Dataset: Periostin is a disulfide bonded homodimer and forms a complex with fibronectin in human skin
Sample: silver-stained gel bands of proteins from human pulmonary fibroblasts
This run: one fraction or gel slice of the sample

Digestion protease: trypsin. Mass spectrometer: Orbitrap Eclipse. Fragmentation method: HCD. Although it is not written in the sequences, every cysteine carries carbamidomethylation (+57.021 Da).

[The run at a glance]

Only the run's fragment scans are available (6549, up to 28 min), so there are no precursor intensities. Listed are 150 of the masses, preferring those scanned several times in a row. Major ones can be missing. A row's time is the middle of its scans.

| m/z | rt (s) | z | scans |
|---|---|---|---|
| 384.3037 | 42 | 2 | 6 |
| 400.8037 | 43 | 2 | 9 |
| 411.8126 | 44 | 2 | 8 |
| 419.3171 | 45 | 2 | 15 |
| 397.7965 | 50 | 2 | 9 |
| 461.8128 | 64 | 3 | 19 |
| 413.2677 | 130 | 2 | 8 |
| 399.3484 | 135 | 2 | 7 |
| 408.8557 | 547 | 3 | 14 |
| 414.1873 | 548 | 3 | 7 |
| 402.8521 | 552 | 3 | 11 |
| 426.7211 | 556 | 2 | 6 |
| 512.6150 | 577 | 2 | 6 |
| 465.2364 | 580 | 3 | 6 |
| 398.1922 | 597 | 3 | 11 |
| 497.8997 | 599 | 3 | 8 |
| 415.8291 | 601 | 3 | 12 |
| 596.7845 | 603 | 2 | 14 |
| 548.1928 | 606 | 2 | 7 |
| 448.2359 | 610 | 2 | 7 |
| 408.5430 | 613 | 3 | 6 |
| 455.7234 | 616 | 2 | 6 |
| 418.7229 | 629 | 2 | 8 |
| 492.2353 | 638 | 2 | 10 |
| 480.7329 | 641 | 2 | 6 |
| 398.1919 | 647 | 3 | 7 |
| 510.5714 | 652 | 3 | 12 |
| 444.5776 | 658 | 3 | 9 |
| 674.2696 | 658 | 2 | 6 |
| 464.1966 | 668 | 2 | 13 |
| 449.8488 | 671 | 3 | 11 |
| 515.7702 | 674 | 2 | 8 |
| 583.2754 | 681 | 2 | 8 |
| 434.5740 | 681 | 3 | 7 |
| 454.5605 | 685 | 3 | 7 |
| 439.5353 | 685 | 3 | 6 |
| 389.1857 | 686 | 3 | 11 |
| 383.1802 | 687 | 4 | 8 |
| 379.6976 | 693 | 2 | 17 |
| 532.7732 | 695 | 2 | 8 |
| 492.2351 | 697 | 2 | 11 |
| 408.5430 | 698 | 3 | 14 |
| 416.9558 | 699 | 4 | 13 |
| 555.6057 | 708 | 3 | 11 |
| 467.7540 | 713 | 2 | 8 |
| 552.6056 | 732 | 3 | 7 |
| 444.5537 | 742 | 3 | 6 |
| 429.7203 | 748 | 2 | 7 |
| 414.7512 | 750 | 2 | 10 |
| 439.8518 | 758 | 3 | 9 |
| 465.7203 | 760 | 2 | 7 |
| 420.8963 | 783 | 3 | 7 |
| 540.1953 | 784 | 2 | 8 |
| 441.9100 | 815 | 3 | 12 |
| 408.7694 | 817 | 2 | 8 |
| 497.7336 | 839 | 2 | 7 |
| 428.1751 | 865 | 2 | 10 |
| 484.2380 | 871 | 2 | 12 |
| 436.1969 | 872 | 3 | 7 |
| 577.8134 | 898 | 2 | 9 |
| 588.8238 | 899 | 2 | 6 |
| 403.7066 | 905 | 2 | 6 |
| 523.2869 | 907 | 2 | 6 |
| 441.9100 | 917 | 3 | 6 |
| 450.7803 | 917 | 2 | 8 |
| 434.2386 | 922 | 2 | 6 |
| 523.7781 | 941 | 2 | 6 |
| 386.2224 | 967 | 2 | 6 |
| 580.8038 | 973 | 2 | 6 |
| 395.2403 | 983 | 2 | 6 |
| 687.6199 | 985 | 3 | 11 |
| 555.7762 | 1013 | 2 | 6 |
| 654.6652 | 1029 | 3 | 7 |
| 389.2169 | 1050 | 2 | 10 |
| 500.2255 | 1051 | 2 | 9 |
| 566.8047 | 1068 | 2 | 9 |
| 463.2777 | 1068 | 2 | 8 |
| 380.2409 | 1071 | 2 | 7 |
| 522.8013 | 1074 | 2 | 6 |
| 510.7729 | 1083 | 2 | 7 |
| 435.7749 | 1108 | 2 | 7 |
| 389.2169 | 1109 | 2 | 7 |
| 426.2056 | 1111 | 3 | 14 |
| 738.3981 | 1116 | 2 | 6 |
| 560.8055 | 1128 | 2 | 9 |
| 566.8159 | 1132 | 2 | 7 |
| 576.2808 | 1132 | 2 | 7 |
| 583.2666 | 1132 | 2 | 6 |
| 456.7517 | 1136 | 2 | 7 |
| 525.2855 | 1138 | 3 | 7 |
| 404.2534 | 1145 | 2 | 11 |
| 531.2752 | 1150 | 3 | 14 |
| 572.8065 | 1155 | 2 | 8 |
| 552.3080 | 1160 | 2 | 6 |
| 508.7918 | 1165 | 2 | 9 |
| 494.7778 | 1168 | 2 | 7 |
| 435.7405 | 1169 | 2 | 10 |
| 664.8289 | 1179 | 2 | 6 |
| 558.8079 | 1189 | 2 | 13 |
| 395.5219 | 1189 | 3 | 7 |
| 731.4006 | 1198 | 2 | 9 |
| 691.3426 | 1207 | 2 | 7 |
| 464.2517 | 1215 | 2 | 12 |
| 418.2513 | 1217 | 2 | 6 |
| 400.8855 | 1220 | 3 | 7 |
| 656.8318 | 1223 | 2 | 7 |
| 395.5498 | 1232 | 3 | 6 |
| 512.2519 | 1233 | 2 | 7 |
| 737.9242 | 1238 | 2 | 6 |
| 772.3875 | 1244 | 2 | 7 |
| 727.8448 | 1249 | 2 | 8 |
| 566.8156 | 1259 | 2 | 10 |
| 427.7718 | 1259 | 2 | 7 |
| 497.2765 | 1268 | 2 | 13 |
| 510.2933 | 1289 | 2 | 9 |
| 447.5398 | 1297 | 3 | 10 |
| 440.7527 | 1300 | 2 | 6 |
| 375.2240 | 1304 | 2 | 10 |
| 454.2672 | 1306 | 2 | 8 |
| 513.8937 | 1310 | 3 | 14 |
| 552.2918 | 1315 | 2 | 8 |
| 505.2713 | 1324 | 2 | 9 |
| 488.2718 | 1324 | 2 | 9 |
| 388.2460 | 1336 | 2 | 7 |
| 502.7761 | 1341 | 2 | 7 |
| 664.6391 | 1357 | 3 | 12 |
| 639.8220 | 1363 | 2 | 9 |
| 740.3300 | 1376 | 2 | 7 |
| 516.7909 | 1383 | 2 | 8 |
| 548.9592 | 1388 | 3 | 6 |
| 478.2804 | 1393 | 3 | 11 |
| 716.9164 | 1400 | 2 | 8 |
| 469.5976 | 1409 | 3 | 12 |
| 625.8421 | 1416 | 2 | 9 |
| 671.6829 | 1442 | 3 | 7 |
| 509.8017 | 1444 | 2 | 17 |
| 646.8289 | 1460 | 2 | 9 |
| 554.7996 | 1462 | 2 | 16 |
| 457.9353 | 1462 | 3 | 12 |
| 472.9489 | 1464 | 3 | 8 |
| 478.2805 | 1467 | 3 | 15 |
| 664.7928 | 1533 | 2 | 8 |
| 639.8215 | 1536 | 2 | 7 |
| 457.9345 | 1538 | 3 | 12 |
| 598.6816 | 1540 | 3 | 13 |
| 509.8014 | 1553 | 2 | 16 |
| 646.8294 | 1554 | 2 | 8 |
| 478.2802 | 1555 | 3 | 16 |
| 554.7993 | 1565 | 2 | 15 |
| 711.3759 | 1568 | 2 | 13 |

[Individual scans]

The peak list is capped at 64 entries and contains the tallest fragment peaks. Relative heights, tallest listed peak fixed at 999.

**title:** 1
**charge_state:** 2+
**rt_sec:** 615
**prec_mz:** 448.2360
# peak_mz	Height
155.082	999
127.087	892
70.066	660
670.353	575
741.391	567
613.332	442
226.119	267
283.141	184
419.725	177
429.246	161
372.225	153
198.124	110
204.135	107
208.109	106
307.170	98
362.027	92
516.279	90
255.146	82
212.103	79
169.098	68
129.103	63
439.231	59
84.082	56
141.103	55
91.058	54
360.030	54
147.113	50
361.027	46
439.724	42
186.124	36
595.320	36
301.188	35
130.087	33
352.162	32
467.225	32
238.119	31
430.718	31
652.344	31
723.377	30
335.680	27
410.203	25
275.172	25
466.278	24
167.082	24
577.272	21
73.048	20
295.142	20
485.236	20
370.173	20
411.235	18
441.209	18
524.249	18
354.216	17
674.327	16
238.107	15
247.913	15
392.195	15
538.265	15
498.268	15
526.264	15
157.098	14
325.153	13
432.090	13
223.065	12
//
Assignment: GPAGPSGPAGK
How sure: near certain, 99%
Source protein: Collagen alpha-2(I) chain (COL1A2, P08123)
Labelled peaks:
y1: 147.113
y2: 204.135
y3: 275.172
y4: 372.225
y5: 429.246
y6: 516.279
y7: 613.332
y7++: 307.170
y8: 670.353
y8++: 335.680
y9: 741.391
y10++: 419.725
b2: 155.082
b3: 226.119
b4: 283.141
b6: 467.225
b7: 524.249
y1-H2O: 129.103
y1-NH3: 130.087
y2-H2O: 186.124
y4-H2O: 354.216
y6-H2O: 498.268
y7-H2O: 595.320
y8-H2O: 652.344
y9-H2O: 723.377
b3-H2O: 208.109
b9-H2O: 674.327
a2: 127.087
a3: 198.124
a4: 255.146
parent-H2O++: 439.231
parent-NH3++: 439.724
internal-PA-CO: 141.103
internal-PA: 169.098
internal-PAGPS: 410.203
P immonium: 70.066
K-NH3 immonium: 84.082

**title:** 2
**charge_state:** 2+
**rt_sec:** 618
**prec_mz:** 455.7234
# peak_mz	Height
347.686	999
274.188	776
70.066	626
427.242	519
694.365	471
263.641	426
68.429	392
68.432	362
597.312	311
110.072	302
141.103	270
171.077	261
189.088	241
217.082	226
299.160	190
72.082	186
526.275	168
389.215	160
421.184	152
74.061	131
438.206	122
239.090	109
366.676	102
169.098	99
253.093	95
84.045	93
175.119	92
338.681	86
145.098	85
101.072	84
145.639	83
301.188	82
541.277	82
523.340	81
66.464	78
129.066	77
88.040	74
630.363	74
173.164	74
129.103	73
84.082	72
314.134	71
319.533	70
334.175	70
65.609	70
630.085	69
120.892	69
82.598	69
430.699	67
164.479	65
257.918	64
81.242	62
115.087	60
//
Assignment: TDPAHDVR
How sure: near certain, 99%
Source protein: Collagen alpha-1(VI) chain (COL6A1, P12109)
Labelled peaks:
y1: 175.119
y2: 274.188
y3: 389.215
y4: 526.275
y4++: 263.641
y5: 597.312
y5++: 299.160
y6: 694.365
y6++: 347.686
b2: 217.082
b3: 314.134
y6-H2O++: 338.681
a1: 74.061
a2: 189.088
internal-PA-CO: 141.103
internal-PA: 169.098
internal-HD: 253.093
internal-DPAH: 421.184
P immonium: 70.066
V immonium: 72.082
D immonium: 88.040
H immonium: 110.072

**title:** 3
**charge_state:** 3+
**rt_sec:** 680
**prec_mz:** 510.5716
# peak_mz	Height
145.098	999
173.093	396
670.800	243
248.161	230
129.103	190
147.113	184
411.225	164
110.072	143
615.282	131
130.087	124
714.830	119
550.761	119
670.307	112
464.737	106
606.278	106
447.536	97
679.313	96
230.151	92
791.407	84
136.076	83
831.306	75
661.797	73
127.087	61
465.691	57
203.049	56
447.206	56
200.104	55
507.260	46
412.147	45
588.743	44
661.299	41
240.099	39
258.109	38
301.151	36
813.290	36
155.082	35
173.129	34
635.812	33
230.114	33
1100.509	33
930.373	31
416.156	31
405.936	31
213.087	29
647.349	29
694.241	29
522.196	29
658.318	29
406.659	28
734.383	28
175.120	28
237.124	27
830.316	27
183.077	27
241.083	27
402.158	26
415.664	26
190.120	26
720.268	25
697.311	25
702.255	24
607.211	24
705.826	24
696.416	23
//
Assignment: TAQEGDHGSHVYTK
How sure: near certain, 99%
Source protein: Alpha-2-macroglobulin (A2M, P01023)
Labelled peaks:
y1: 147.113
y2: 248.161
y3: 411.225
y5: 647.349
y6: 734.383
y7: 791.407
y8++: 464.737
y10: 1100.509
y10++: 550.761
y11++: 615.282
y12++: 679.313
y13++: 714.830
b2: 173.093
b3: 301.151
y1-H2O: 129.103
y1-NH3: 130.087
y2-H2O: 230.151
y11-H2O++: 606.278
y12-H2O++: 670.307
y12-NH3++: 670.800
y13-H2O++: 705.826
b2-H2O: 155.082
a2: 145.098
internal-AQ: 200.104
internal-QE-CO: 230.114
internal-QE-H2O: 240.099
internal-QE: 258.109
H immonium: 110.072
Y immonium: 136.076

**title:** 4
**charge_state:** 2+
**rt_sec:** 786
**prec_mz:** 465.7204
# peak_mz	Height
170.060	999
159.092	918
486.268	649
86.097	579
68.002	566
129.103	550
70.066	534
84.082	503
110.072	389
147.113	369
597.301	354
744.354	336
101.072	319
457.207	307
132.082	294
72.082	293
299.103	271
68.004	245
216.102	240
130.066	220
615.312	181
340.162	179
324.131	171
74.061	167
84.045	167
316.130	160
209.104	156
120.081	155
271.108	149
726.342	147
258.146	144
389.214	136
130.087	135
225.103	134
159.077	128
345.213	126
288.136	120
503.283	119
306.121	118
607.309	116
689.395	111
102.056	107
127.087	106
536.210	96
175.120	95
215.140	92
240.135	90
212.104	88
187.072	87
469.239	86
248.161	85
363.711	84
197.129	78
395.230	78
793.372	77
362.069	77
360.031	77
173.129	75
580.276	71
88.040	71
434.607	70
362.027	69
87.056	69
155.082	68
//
Assignment: WEEPNQK
How sure: near certain, 99%
Source protein: Complement C3 (C3, Q2UVX4, Bos taurus), a common contaminant
Labelled peaks:
y1: 147.113
y3: 389.214
y4: 486.268
y5: 615.312
y6: 744.354
b2: 316.130
y1-H2O: 129.103
y1-NH3: 130.087
y2-NH3: 258.146
y4-NH3: 469.239
y5-H2O: 597.301
y6-H2O: 726.342
a2: 288.136
parent-NH3++: 457.207
internal-PNQ: 340.162
P immonium: 70.066
E-H2O immonium: 84.045
K-NH3 immonium: 84.082
N immonium: 87.056
Q immonium: 101.072
E immonium: 102.056
W immonium: 159.092

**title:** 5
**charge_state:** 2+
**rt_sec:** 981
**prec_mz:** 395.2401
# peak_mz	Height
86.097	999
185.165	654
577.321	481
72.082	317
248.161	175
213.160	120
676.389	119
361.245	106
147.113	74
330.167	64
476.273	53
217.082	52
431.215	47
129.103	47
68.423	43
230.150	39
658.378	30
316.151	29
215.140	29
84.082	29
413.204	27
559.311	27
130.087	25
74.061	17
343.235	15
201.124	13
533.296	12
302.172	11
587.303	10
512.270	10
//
Assignment: LVTDLTK
How sure: near certain, 99%
Source protein: Albumin (ALB, P02768)
Labelled peaks:
y1: 147.113
y2: 248.161
y3: 361.245
y4: 476.273
y5: 577.321
y6: 676.389
b2: 213.160
y1-H2O: 129.103
y1-NH3: 130.087
y2-H2O: 230.150
y3-H2O: 343.235
y5-H2O: 559.311
y6-H2O: 658.378
a2: 185.165
internal-VT: 201.124
internal-LT: 215.140
internal-TD: 217.082
internal-VTD: 316.151
internal-TDL: 330.167
internal-TDLT: 431.215
V immonium: 72.082
T immonium: 74.061
K-NH3 immonium: 84.082
L/I immonium: 86.097

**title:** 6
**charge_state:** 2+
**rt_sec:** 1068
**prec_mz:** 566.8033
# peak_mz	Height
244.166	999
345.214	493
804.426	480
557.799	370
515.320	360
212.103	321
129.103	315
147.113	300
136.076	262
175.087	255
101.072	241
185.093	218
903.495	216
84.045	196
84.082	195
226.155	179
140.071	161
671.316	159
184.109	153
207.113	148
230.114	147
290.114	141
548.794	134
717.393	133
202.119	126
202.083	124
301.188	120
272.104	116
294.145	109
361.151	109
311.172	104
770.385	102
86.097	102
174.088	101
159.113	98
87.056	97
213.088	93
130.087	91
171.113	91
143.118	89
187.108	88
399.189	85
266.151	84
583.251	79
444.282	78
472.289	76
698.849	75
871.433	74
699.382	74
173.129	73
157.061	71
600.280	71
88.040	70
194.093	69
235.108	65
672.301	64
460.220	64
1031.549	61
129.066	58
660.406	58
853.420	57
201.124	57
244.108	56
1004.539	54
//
Assignment: QTVSW[Oxidation]AVTPK
How sure: very likely, 90%
Source protein: Alpha-2-macroglobulin (A2M, Q7SIH1, Bos taurus), a common contaminant
Labelled peaks:
y1: 147.113
y2: 244.166
y3: 345.214
y4: 444.282
y5: 515.320
y6: 717.393
y7: 804.426
y8: 903.495
y9: 1004.539
b2: 230.114
y1-H2O: 129.103
y1-NH3: 130.087
y2-H2O: 226.155
y6-H2O: 699.382
b2-H2O: 212.103
b2-NH3: 213.088
b3-H2O: 311.172
b4-NH3: 399.189
b5-H2O: 600.280
b6-H2O: 671.316
b6-NH3: 672.301
b7-H2O: 770.385
b8-H2O: 871.433
a1: 101.072
a2: 202.119
a3: 301.188
parent-H2O++: 557.799
internal-AV-CO: 143.118
internal-VS-CO: 159.113
internal-AV: 171.113
internal-TV-CO: 173.129
internal-VS: 187.108
internal-TV: 201.124
internal-SW[Oxidation]-H2O: 272.104
internal-SW[Oxidation]: 290.114
internal-SW[Oxidation]A: 361.151
internal-VSW[Oxidation]A: 460.220
Q-NH3 immonium: 84.045
K-NH3 immonium: 84.082

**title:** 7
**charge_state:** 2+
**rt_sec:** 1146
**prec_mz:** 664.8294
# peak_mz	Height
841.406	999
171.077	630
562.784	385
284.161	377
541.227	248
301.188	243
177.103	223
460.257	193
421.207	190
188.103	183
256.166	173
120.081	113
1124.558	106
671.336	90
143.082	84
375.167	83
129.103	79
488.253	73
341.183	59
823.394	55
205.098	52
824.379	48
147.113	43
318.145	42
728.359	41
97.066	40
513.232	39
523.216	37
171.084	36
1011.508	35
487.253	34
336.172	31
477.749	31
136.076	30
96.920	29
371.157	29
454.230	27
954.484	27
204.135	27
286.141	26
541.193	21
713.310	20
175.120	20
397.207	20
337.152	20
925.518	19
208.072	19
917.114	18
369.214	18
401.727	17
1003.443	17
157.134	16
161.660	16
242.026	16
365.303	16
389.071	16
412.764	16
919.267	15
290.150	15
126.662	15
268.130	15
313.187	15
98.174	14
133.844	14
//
Assignment: GFP[Oxidation]GLP[Oxidation]GPSGEPGK
How sure: very likely, 90%
Source protein: Collagen alpha-1(I) chain (COL1A1, P02452) (or a close relative)
Labelled peaks:
y1: 147.113
y2: 204.135
y3: 301.188
y5: 487.253
y7: 671.336
y7++: 336.172
y8: 728.359
y9: 841.406
y9++: 421.207
y10: 954.484
y10++: 477.749
y11: 1011.508
y12: 1124.558
y12++: 562.784
b2: 205.098
b3: 318.145
b4: 375.167
b5: 488.253
y1-H2O: 129.103
y3-NH3: 284.161
y9-H2O: 823.394
a2: 177.103
a3: 290.150
a5: 460.257
internal-P[Oxidation]G-CO: 143.082
internal-P[Oxidation]G: 171.077
internal-P[Oxidation]GP: 268.130
internal-GLP[Oxidation]G: 341.183
internal-PSGE: 371.157
internal-P[Oxidation]GLP[Oxidation]: 397.207
internal-P[Oxidation]GLP[Oxidation]G: 454.230
internal-P[Oxidation]GPSGE: 541.227
F immonium: 120.081

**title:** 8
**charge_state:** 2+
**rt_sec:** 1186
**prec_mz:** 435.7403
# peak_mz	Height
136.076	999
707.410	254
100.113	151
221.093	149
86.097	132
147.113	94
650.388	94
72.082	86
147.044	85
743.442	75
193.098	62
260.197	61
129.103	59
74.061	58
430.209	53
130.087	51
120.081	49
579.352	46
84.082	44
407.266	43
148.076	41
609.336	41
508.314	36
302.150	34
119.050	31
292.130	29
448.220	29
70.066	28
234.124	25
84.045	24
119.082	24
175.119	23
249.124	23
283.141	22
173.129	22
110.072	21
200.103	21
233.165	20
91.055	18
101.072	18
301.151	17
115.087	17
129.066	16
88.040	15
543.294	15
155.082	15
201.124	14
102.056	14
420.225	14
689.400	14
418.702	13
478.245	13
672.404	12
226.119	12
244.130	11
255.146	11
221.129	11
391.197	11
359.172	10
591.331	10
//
Assignment: YGVQLYK
How sure: very likely, 85%
Source protein: Growth factor receptor-bound protein 7 (GRB7, Q14451)
Labelled peaks:
y1: 147.113
y5: 650.388
y6: 707.410
b2: 221.093
b4: 448.220
y1-H2O: 129.103
y1-NH3: 130.087
b3-H2O: 302.150
b4-H2O: 430.209
b5-H2O: 543.294
a2: 193.098
a4: 420.225
V immonium: 72.082
Q-NH3 immonium: 84.045
K-NH3 immonium: 84.082
L/I immonium: 86.097
Q immonium: 101.072
Y immonium: 136.076

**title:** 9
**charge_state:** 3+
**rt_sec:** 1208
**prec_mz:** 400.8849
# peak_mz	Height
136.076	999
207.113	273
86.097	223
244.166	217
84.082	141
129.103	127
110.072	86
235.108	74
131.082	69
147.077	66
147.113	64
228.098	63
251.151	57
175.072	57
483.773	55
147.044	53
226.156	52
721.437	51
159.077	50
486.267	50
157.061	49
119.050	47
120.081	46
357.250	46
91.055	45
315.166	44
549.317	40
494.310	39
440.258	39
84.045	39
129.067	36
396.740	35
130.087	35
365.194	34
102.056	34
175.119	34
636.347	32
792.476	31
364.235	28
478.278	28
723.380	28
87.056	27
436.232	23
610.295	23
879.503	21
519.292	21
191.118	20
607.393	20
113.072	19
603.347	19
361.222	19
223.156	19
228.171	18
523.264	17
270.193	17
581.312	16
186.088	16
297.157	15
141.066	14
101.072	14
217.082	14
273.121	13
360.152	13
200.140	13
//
Assignment: YASSANLHLPK
How sure: near certain, 99%
Source protein: Alpha-1-antiproteinase (SERPINA1, P34955, Bos taurus), a common contaminant
Labelled peaks:
y1: 147.113
y2: 244.166
y3: 357.250
y4: 494.310
y5: 607.393
y6: 721.437
y6++: 361.222
y7: 792.476
y7++: 396.740
y8: 879.503
y8++: 440.258
y9++: 483.773
y10++: 519.292
b2: 235.108
y1-H2O: 129.103
y1-NH3: 130.087
y2-H2O: 226.156
a2: 207.113
internal-AS-CO: 131.082
internal-AS-H2O: 141.066
internal-SS-CO: 147.077
internal-SS-H2O: 157.061
internal-AS: 159.077
internal-SS: 175.072
internal-AN: 186.088
internal-LH-CO: 223.156
internal-LH: 251.151
internal-SAN: 273.121
internal-SSAN: 360.152
internal-LHL: 364.235
internal-NLH: 365.194
internal-ANLH: 436.232
internal-NLHL: 478.278
K-NH3 immonium: 84.082
L/I immonium: 86.097
N immonium: 87.056
H immonium: 110.072
Y immonium: 136.076

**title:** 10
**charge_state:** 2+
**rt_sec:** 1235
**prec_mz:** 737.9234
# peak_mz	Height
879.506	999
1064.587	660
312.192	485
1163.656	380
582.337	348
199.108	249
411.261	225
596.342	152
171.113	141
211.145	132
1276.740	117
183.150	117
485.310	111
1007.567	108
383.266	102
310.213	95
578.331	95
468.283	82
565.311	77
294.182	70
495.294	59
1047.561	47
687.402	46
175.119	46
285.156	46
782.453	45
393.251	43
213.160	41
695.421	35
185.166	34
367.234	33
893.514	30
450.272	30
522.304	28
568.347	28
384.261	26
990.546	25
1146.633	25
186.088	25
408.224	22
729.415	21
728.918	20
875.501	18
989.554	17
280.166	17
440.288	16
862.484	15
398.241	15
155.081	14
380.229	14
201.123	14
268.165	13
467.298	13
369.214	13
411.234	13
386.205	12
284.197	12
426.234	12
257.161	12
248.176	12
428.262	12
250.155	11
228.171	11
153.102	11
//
Assignment: TPIVGQPSIPGGPVR
How sure: near certain, 99%
Source protein: Alpha-2-HS-glycoprotein (AHSG, P12763, Bos taurus), a common contaminant
Labelled peaks:
y1: 175.119
y4: 428.262
y6: 582.337
y7: 695.421
y8: 782.453
y9: 879.506
y10: 1007.567
y11: 1064.587
y12: 1163.656
y13: 1276.740
y14++: 687.402
b2: 199.108
b3: 312.192
b4: 411.261
b5: 468.283
b6: 596.342
b9: 893.514
y2-NH3: 257.161
y4-NH3: 411.234
y6-NH3: 565.311
y9-NH3: 862.484
y10-H2O: 989.554
y11-NH3: 1047.561
y12-NH3: 1146.633
b3-H2O: 294.182
b4-H2O: 393.251
b5-H2O: 450.272
b6-H2O: 578.331
b9-H2O: 875.501
a2: 171.113
a3: 284.197
a4: 383.266
a5: 440.288
a6: 568.347
parent-H2O++: 728.918
parent-NH3++: 729.415
internal-PG: 155.081
internal-PI-CO: 183.150
internal-IV-CO: 185.166
internal-GQ: 186.088
internal-SI: 201.123
internal-PI: 211.145
internal-IV: 213.160
internal-IPG: 268.165
internal-VGQ: 285.156
internal-PIV: 310.213
internal-PIVG: 367.234
internal-IVGQ: 398.241
internal-PGGPV: 408.224
internal-QPSI: 426.234
internal-PIVGQ: 495.294

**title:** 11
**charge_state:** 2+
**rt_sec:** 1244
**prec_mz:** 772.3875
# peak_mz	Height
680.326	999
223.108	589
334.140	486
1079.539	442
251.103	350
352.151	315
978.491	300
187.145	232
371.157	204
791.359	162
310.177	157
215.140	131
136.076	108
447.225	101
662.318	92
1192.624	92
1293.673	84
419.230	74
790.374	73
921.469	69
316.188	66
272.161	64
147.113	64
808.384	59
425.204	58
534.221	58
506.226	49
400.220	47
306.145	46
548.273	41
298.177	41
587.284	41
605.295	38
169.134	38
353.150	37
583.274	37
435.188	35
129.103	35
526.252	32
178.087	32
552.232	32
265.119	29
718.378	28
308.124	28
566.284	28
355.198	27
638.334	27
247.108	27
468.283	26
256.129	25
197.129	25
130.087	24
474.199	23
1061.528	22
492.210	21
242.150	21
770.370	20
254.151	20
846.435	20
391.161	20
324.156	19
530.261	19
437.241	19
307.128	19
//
Assignment: SYTITGLQPGTDYK
How sure: near certain, 99%
Source protein: Fibronectin (FN1, P02751)
Labelled peaks:
y1: 147.113
y2: 310.177
y3: 425.204
y4: 526.252
y5: 583.274
y6: 680.326
y7: 808.384
y8: 921.469
y9: 978.491
y10: 1079.539
y11: 1192.624
y12: 1293.673
b2: 251.103
b3: 352.151
b5: 566.284
y1-H2O: 129.103
y1-NH3: 130.087
y6-H2O: 662.318
y7-H2O: 790.374
y7-NH3: 791.359
y10-H2O: 1061.528
y12-H2O++: 638.334
b3-H2O: 334.140
b4-H2O: 447.225
b5-H2O: 548.273
b6-H2O: 605.295
b7-H2O: 718.378
b8-H2O: 846.435
a2: 223.108
a3: 324.156
internal-TI-CO: 187.145
internal-TI-H2O: 197.129
internal-TI: 215.140
internal-LQ: 242.150
internal-YT-H2O: 247.108
internal-ITG-H2O: 254.151
internal-PGT: 256.129
internal-YT: 265.119
internal-ITG: 272.161
internal-TIT-H2O: 298.177
internal-TIT: 316.188
internal-PGTD: 371.157
internal-TGLQ: 400.220
internal-PGTDY: 534.221
Y immonium: 136.076

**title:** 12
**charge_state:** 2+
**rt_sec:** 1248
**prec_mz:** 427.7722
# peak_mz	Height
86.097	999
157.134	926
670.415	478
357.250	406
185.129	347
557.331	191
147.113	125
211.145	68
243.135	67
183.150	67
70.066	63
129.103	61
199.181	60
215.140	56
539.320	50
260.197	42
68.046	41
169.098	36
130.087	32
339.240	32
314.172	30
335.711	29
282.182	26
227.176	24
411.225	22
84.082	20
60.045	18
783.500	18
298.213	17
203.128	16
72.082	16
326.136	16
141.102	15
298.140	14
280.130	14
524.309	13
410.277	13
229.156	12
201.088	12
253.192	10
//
Assignment: ALLEAPLK
How sure: near certain, 99%
Source protein: Latent-transforming growth factor beta-binding protein 2 (LTBP2, Q14767)
Labelled peaks:
y1: 147.113
y2: 260.197
y3: 357.250
y5: 557.331
y6: 670.415
y6++: 335.711
y7: 783.500
b2: 185.129
b3: 298.213
y1-H2O: 129.103
y1-NH3: 130.087
y3-H2O: 339.240
y4-H2O: 410.277
y5-H2O: 539.320
a2: 157.134
internal-AP-CO: 141.102
internal-AP: 169.098
internal-PL-CO: 183.150
internal-LL-CO: 199.181
internal-EA: 201.088
internal-PL: 211.145
internal-LE-CO: 215.140
internal-LL: 227.176
internal-LE: 243.135
internal-EAP-H2O: 280.130
internal-APL: 282.182
internal-EAP: 298.140
internal-LEA: 314.172
internal-LEAP: 411.225
P immonium: 70.066
K-NH3 immonium: 84.082
L/I immonium: 86.097

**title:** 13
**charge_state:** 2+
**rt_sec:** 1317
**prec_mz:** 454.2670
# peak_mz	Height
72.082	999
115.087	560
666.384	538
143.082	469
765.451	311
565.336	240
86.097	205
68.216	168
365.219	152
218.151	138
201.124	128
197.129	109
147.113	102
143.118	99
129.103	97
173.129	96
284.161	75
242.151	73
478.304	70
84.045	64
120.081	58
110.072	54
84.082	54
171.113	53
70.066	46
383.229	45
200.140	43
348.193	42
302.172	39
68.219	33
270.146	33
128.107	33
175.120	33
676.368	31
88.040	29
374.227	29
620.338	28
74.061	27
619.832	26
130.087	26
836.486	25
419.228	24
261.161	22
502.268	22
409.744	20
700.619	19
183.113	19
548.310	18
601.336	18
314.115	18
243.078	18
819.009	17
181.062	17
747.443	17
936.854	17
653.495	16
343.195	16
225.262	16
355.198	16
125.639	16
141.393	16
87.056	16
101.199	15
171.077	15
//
Assignment: AAVTSLFAK
How sure: near certain, 99%
Source protein: Hemoglobin fetal subunit beta (P02081, Bos taurus) (or a close relative), a common contaminant
Labelled peaks:
y1: 147.113
y2: 218.151
y3: 365.219
y4: 478.304
y5: 565.336
y6: 666.384
y7: 765.451
y7++: 383.229
y8: 836.486
b2: 143.082
b3: 242.151
b4: 343.195
y1-H2O: 129.103
y1-NH3: 130.087
y2-H2O: 200.140
y2-NH3: 201.124
y3-NH3: 348.193
y5-NH3: 548.310
y7-H2O: 747.443
y7-H2O++: 374.227
y8-H2O++: 409.744
a2: 115.087
internal-AV-CO: 143.118
internal-AV: 171.113
internal-LF: 261.161
internal-TSL-H2O: 284.161
internal-TSL: 302.172
internal-SLFA: 419.228
V immonium: 72.082
T immonium: 74.061
K-NH3 immonium: 84.082
L/I immonium: 86.097
F immonium: 120.081

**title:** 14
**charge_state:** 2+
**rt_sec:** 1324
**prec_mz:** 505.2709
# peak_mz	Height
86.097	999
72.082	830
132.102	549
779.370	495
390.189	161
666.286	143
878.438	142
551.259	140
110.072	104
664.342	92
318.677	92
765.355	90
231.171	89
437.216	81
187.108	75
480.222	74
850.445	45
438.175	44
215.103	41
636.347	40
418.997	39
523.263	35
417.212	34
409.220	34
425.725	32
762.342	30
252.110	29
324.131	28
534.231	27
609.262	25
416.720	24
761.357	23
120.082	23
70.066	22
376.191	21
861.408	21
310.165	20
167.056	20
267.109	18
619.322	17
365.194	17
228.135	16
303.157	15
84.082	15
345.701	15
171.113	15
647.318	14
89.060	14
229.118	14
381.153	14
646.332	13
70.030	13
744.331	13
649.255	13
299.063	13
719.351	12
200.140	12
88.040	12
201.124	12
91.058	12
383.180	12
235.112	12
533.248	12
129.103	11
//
Assignment: LGEHNIDVL
How sure: near certain, 99%
Source protein: Trypsin (P00761, Sus scrofa), a common contaminant
Labelled peaks:
y1: 132.102
y2: 231.171
b2: 171.113
b4: 437.216
b5: 551.259
b6: 664.342
b7: 779.370
b7++: 390.189
b8: 878.438
b5-H2O: 533.248
b5-NH3: 534.231
b6-H2O: 646.332
b6-NH3: 647.318
b7-H2O: 761.357
b7-NH3: 762.342
b8-NH3: 861.408
a4: 409.220
a5: 523.263
a6: 636.347
a8: 850.445
internal-DV-CO: 187.108
internal-NI-CO: 200.140
internal-ID-CO: 201.124
internal-DV: 215.103
internal-NI: 228.135
internal-ID: 229.118
internal-HN: 252.110
internal-EH: 267.109
internal-GEH: 324.131
internal-HNI: 365.194
internal-EHN: 381.153
internal-GEHN: 438.175
internal-HNID: 480.222
V immonium: 72.082
L/I immonium: 86.097
D immonium: 88.040
H immonium: 110.072

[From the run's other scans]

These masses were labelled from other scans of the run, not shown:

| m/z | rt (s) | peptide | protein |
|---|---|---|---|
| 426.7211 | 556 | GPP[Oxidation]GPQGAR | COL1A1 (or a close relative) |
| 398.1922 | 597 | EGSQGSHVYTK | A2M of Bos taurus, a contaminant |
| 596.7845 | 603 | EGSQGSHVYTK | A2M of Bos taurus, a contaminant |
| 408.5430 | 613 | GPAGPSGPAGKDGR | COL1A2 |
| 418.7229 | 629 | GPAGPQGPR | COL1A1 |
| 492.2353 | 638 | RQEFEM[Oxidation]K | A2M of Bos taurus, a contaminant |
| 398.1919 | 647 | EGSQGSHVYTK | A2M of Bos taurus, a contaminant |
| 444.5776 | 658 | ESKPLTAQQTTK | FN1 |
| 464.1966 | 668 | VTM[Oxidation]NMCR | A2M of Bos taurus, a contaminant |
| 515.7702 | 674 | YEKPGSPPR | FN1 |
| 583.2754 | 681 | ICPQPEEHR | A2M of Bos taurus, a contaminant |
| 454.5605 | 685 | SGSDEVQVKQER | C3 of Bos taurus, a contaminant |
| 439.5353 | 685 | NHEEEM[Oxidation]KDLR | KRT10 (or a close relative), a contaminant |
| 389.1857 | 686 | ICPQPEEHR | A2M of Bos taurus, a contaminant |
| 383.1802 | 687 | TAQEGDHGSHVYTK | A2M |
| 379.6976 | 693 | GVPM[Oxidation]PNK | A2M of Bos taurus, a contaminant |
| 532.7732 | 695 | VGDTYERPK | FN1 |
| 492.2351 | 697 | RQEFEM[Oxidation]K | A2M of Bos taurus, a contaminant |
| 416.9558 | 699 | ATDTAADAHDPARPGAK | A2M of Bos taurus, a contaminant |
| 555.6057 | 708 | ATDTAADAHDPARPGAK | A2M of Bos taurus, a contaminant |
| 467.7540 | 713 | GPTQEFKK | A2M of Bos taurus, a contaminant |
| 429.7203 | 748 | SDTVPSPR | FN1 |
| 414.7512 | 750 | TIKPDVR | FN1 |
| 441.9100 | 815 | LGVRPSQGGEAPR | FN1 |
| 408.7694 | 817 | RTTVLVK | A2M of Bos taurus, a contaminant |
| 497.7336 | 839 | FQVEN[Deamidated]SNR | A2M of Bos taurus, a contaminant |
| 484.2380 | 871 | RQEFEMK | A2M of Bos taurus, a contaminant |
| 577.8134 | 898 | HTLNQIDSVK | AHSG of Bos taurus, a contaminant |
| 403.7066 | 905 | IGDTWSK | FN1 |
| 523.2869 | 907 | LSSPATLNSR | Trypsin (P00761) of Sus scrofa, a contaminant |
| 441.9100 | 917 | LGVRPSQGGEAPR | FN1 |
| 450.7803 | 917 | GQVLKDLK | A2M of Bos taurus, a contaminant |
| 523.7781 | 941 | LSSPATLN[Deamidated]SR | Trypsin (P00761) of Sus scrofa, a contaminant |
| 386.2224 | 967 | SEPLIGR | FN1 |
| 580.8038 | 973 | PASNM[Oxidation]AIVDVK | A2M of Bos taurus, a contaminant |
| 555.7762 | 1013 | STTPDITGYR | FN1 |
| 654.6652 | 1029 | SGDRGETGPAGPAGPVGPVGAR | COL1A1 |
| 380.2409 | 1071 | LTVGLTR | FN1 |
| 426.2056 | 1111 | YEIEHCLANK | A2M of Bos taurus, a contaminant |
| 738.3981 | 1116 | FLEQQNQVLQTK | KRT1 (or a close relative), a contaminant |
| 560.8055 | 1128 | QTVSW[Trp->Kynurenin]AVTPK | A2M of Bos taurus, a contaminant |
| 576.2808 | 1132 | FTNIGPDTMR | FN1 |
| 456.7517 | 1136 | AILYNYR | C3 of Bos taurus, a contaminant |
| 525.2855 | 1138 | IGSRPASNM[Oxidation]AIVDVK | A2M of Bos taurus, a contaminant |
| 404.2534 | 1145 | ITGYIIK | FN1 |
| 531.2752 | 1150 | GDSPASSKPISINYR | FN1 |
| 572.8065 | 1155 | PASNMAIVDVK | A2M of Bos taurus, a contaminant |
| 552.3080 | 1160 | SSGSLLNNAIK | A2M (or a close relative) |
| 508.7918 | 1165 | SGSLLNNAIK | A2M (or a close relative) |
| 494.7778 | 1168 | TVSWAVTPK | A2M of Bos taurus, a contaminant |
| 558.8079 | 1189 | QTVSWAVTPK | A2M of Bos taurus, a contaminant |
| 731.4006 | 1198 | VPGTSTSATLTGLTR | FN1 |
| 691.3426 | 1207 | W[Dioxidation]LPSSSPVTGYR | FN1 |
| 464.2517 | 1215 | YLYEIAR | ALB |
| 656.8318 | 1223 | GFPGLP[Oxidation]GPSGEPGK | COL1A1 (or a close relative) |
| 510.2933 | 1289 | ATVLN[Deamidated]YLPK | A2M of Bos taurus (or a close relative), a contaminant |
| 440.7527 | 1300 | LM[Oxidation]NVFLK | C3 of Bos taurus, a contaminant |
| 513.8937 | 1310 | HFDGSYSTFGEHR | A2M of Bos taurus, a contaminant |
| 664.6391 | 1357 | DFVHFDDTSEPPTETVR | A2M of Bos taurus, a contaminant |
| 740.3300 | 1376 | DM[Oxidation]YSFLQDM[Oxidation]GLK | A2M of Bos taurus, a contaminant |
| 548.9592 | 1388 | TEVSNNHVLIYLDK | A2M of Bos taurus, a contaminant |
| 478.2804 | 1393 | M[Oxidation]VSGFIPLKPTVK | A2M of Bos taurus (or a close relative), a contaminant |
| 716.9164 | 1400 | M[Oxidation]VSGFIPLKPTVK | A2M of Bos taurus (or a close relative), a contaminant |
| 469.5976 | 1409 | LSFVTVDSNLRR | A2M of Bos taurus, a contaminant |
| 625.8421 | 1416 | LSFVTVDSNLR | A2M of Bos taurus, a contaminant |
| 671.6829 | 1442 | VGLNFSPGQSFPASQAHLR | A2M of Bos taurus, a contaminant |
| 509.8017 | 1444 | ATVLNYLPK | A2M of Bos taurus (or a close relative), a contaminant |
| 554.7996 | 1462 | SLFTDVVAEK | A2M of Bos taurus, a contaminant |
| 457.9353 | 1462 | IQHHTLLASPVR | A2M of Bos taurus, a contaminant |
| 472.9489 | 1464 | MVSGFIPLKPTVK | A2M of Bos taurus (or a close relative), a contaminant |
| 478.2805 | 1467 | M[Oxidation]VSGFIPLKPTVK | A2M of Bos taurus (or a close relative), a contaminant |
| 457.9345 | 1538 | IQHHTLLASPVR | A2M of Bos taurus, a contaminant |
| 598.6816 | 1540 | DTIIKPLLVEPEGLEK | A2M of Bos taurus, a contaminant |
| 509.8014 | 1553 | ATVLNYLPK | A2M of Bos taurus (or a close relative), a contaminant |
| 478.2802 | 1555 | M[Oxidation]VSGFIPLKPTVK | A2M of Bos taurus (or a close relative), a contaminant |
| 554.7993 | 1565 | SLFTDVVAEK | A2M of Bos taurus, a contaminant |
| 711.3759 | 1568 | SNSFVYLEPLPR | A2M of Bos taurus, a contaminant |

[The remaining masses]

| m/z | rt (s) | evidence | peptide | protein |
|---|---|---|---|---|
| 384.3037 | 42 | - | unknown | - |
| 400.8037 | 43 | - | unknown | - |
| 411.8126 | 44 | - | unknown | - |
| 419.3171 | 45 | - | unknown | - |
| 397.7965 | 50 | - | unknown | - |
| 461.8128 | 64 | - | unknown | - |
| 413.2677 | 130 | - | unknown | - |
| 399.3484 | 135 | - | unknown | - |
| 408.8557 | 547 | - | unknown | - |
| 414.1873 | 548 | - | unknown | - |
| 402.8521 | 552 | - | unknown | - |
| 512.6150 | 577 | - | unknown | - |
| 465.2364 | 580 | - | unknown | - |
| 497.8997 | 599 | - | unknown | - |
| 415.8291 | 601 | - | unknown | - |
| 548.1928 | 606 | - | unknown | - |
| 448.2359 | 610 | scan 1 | GPAGPSGPAGK | COL1A2 |
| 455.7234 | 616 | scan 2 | TDPAHDVR | COL6A1 |
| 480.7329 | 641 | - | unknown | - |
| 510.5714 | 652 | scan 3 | TAQEGDHGSHVYTK | A2M |
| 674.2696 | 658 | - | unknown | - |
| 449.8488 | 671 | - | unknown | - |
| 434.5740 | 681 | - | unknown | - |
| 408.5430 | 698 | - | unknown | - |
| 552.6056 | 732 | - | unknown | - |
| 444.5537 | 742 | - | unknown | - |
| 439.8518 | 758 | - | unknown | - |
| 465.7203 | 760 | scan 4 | WEEPNQK | C3 of Bos taurus, a contaminant |
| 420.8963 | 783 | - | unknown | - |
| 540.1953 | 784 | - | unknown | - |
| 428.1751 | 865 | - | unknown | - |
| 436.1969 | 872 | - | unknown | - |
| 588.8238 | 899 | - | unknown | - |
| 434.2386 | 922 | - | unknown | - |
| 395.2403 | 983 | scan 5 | LVTDLTK | ALB |
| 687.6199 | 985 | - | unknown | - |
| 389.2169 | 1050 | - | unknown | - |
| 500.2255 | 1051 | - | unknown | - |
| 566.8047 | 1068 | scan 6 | QTVSW[Oxidation]AVTPK | A2M of Bos taurus, a contaminant |
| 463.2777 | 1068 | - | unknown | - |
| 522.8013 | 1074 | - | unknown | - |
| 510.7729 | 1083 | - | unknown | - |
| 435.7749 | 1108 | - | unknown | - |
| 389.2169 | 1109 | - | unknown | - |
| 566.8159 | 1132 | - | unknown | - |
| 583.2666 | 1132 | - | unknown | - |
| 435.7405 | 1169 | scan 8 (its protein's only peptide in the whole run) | YGVQLYK | GRB7 (rests on one peptide) |
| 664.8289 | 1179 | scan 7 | GFP[Oxidation]GLP[Oxidation]GPSGEPGK | COL1A1 (or a close relative) |
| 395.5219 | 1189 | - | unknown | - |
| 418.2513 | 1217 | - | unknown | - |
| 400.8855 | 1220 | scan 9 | YASSANLHLPK | SERPINA1 of Bos taurus, a contaminant |
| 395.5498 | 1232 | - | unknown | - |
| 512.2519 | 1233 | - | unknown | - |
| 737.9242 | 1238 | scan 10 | TPIVGQPSIPGGPVR | AHSG of Bos taurus, a contaminant |
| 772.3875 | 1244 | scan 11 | SYTITGLQPGTDYK | FN1 |
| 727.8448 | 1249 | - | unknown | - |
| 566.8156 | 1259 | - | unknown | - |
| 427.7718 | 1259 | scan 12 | ALLEAPLK | LTBP2 |
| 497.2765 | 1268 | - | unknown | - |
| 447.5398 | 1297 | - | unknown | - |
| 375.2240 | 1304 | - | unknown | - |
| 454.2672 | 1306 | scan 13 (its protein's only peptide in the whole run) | AAVTSLFAK | Hemoglobin fetal subunit beta (P02081) of Bos taurus (or a close relative), a contaminant (rests on one peptide) |
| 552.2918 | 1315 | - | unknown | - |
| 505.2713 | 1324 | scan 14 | LGEHNIDVL | Trypsin (P00761) of Sus scrofa, a contaminant |
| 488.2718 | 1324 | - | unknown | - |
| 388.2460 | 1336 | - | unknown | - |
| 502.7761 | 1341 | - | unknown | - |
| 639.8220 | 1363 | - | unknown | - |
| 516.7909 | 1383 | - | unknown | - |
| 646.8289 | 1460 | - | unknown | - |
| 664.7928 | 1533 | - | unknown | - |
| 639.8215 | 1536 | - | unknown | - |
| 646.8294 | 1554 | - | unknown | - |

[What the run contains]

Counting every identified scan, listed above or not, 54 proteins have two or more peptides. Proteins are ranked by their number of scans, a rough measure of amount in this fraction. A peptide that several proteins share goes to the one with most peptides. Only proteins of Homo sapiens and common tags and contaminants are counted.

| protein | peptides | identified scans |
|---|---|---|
| Alpha-2-macroglobulin (A2M, Q7SIH1, Bos taurus), a common contaminant | 95 | 1450 |
| Fibronectin (FN1, P02751) | 46 | 253 |
| Trypsin (P00761, Sus scrofa), a common contaminant | 7 | 125 |
| Collagen alpha-1(I) chain (COL1A1, P02452) | 32 | 122 |
| Complement C3 (C3, Q2UVX4, Bos taurus), a common contaminant | 32 | 87 |
| Collagen alpha-1(XII) chain (COL12A1, Q99715) | 36 | 72 |
| Latent-transforming growth factor beta-binding protein 2 (LTBP2, Q14767) | 17 | 64 |
| Collagen alpha-3(VI) chain (COL6A3, P12111) | 35 | 62 |
| Alpha-2-macroglobulin (A2M, P01023) | 16 | 62 |
| Collagen alpha-2(I) chain (COL1A2, P08123) | 26 | 58 |
| Keratin, type II cytoskeletal 1 (KRT1, P04264), a common contaminant | 18 | 57 |
| Albumin (ALB, P02769, Bos taurus), a common contaminant | 12 | 38 |
| Collagen alpha-1(VI) chain (COL6A1, P12109) | 14 | 32 |
| Keratin, type I cytoskeletal 9 (KRT9, P35527), a common contaminant | 12 | 32 |
| Alpha-2-HS-glycoprotein (AHSG, P12763, Bos taurus), a common contaminant | 7 | 32 |
| Laminin subunit beta-1 (LAMB1, P07942) | 15 | 30 |
| Keratin, type I cytoskeletal 10 (KRT10, P13645), a common contaminant | 11 | 27 |
| Inter-alpha-trypsin inhibitor heavy chain H2 (ITIH2, P19823) | 7 | 27 |
| Laminin subunit gamma-1 (LAMC1, P11047) | 12 | 22 |
| Alpha-1-antiproteinase (SERPINA1, P34955, Bos taurus), a common contaminant | 6 | 19 |
| Keratin, type II cytoskeletal 2 epidermal (KRT2, P35908), a common contaminant | 11 | 18 |
| Complement C3 (C3, P01024) | 6 | 17 |
| Albumin (ALB, P02768) | 3 | 17 |
| Glypican-1 (GPC1, P35052) | 8 | 16 |
| Fibrillin-1 (FBN1, P35555) | 7 | 14 |
| Laminin subunit alpha-4 (LAMA4, Q16363) | 7 | 13 |
| Periostin (POSTN, Q15063) | 7 | 13 |
| Inter-alpha-trypsin inhibitor heavy chain H3 (ITIH3, Q06033) | 3 | 10 |
| Laminin subunit alpha-5 (LAMA5, O15230) | 6 | 8 |
| Talin-1 (TLN1, Q9Y490) | 6 | 7 |
| Beta-lactoglobulin (LGB, P02754, Bos taurus), a common contaminant | 4 | 6 |
| Ferritin heavy chain (FTH1, P02794) | 2 | 6 |
| Laminin subunit alpha-2 (LAMA2, P24043) | 4 | 5 |
| Prolow-density lipoprotein receptor-related protein 1 (LRP1, Q07954) | 4 | 5 |
| Sushi, von Willebrand factor type A, EGF and pentraxin domain-containing protein 1 (SVEP1, Q4LDE5) | 4 | 5 |
| Thrombospondin-1 (THBS1, P07996) | 3 | 5 |
| Collagen alpha-2(VI) chain (COL6A2, P12110) | 2 | 5 |
| Filamin-A (FLNA, P21333) | 4 | 4 |
| Collagen alpha-1(III) chain (COL3A1, P02461) | 4 | 4 |
| Chondroitin sulfate proteoglycan 4 (CSPG4, Q6UVK1) | 4 | 4 |
| Latent-transforming growth factor beta-binding protein 1 (LTBP1, Q14766) | 2 | 4 |
| Apolipoprotein B-100 (APOB, P04114) | 2 | 4 |
| Laminin subunit beta-2 (LAMB2, P55268) | 3 | 3 |
| Tenascin (TNC, P24821) | 3 | 3 |
| Gelsolin (GSN, Q3SX14, Bos taurus), a common contaminant | 3 | 3 |
| Complement C4-A (C4A, P0C0L4) (or a close relative) | 2 | 3 |
| Inter-alpha-trypsin inhibitor heavy chain H1 (ITIH1, P19827) | 2 | 3 |
| Kappa-casein (CSN3, P02668, Bos taurus), a common contaminant | 2 | 3 |
| Beta-casein (CSN2, P02666, Bos taurus), a common contaminant | 2 | 3 |
| Transforming growth factor-beta-induced protein ig-h3 (TGFBI, Q15582) | 2 | 2 |
| Gelsolin (GSN, P06396) | 2 | 2 |
| Collagen alpha-1(V) chain (COL5A1, P20908) | 2 | 2 |
| Hemoglobin subunit alpha (HBA1, P69905) | 2 | 2 |
| Hemoglobin subunit beta (HBB, P68871) | 2 | 2 |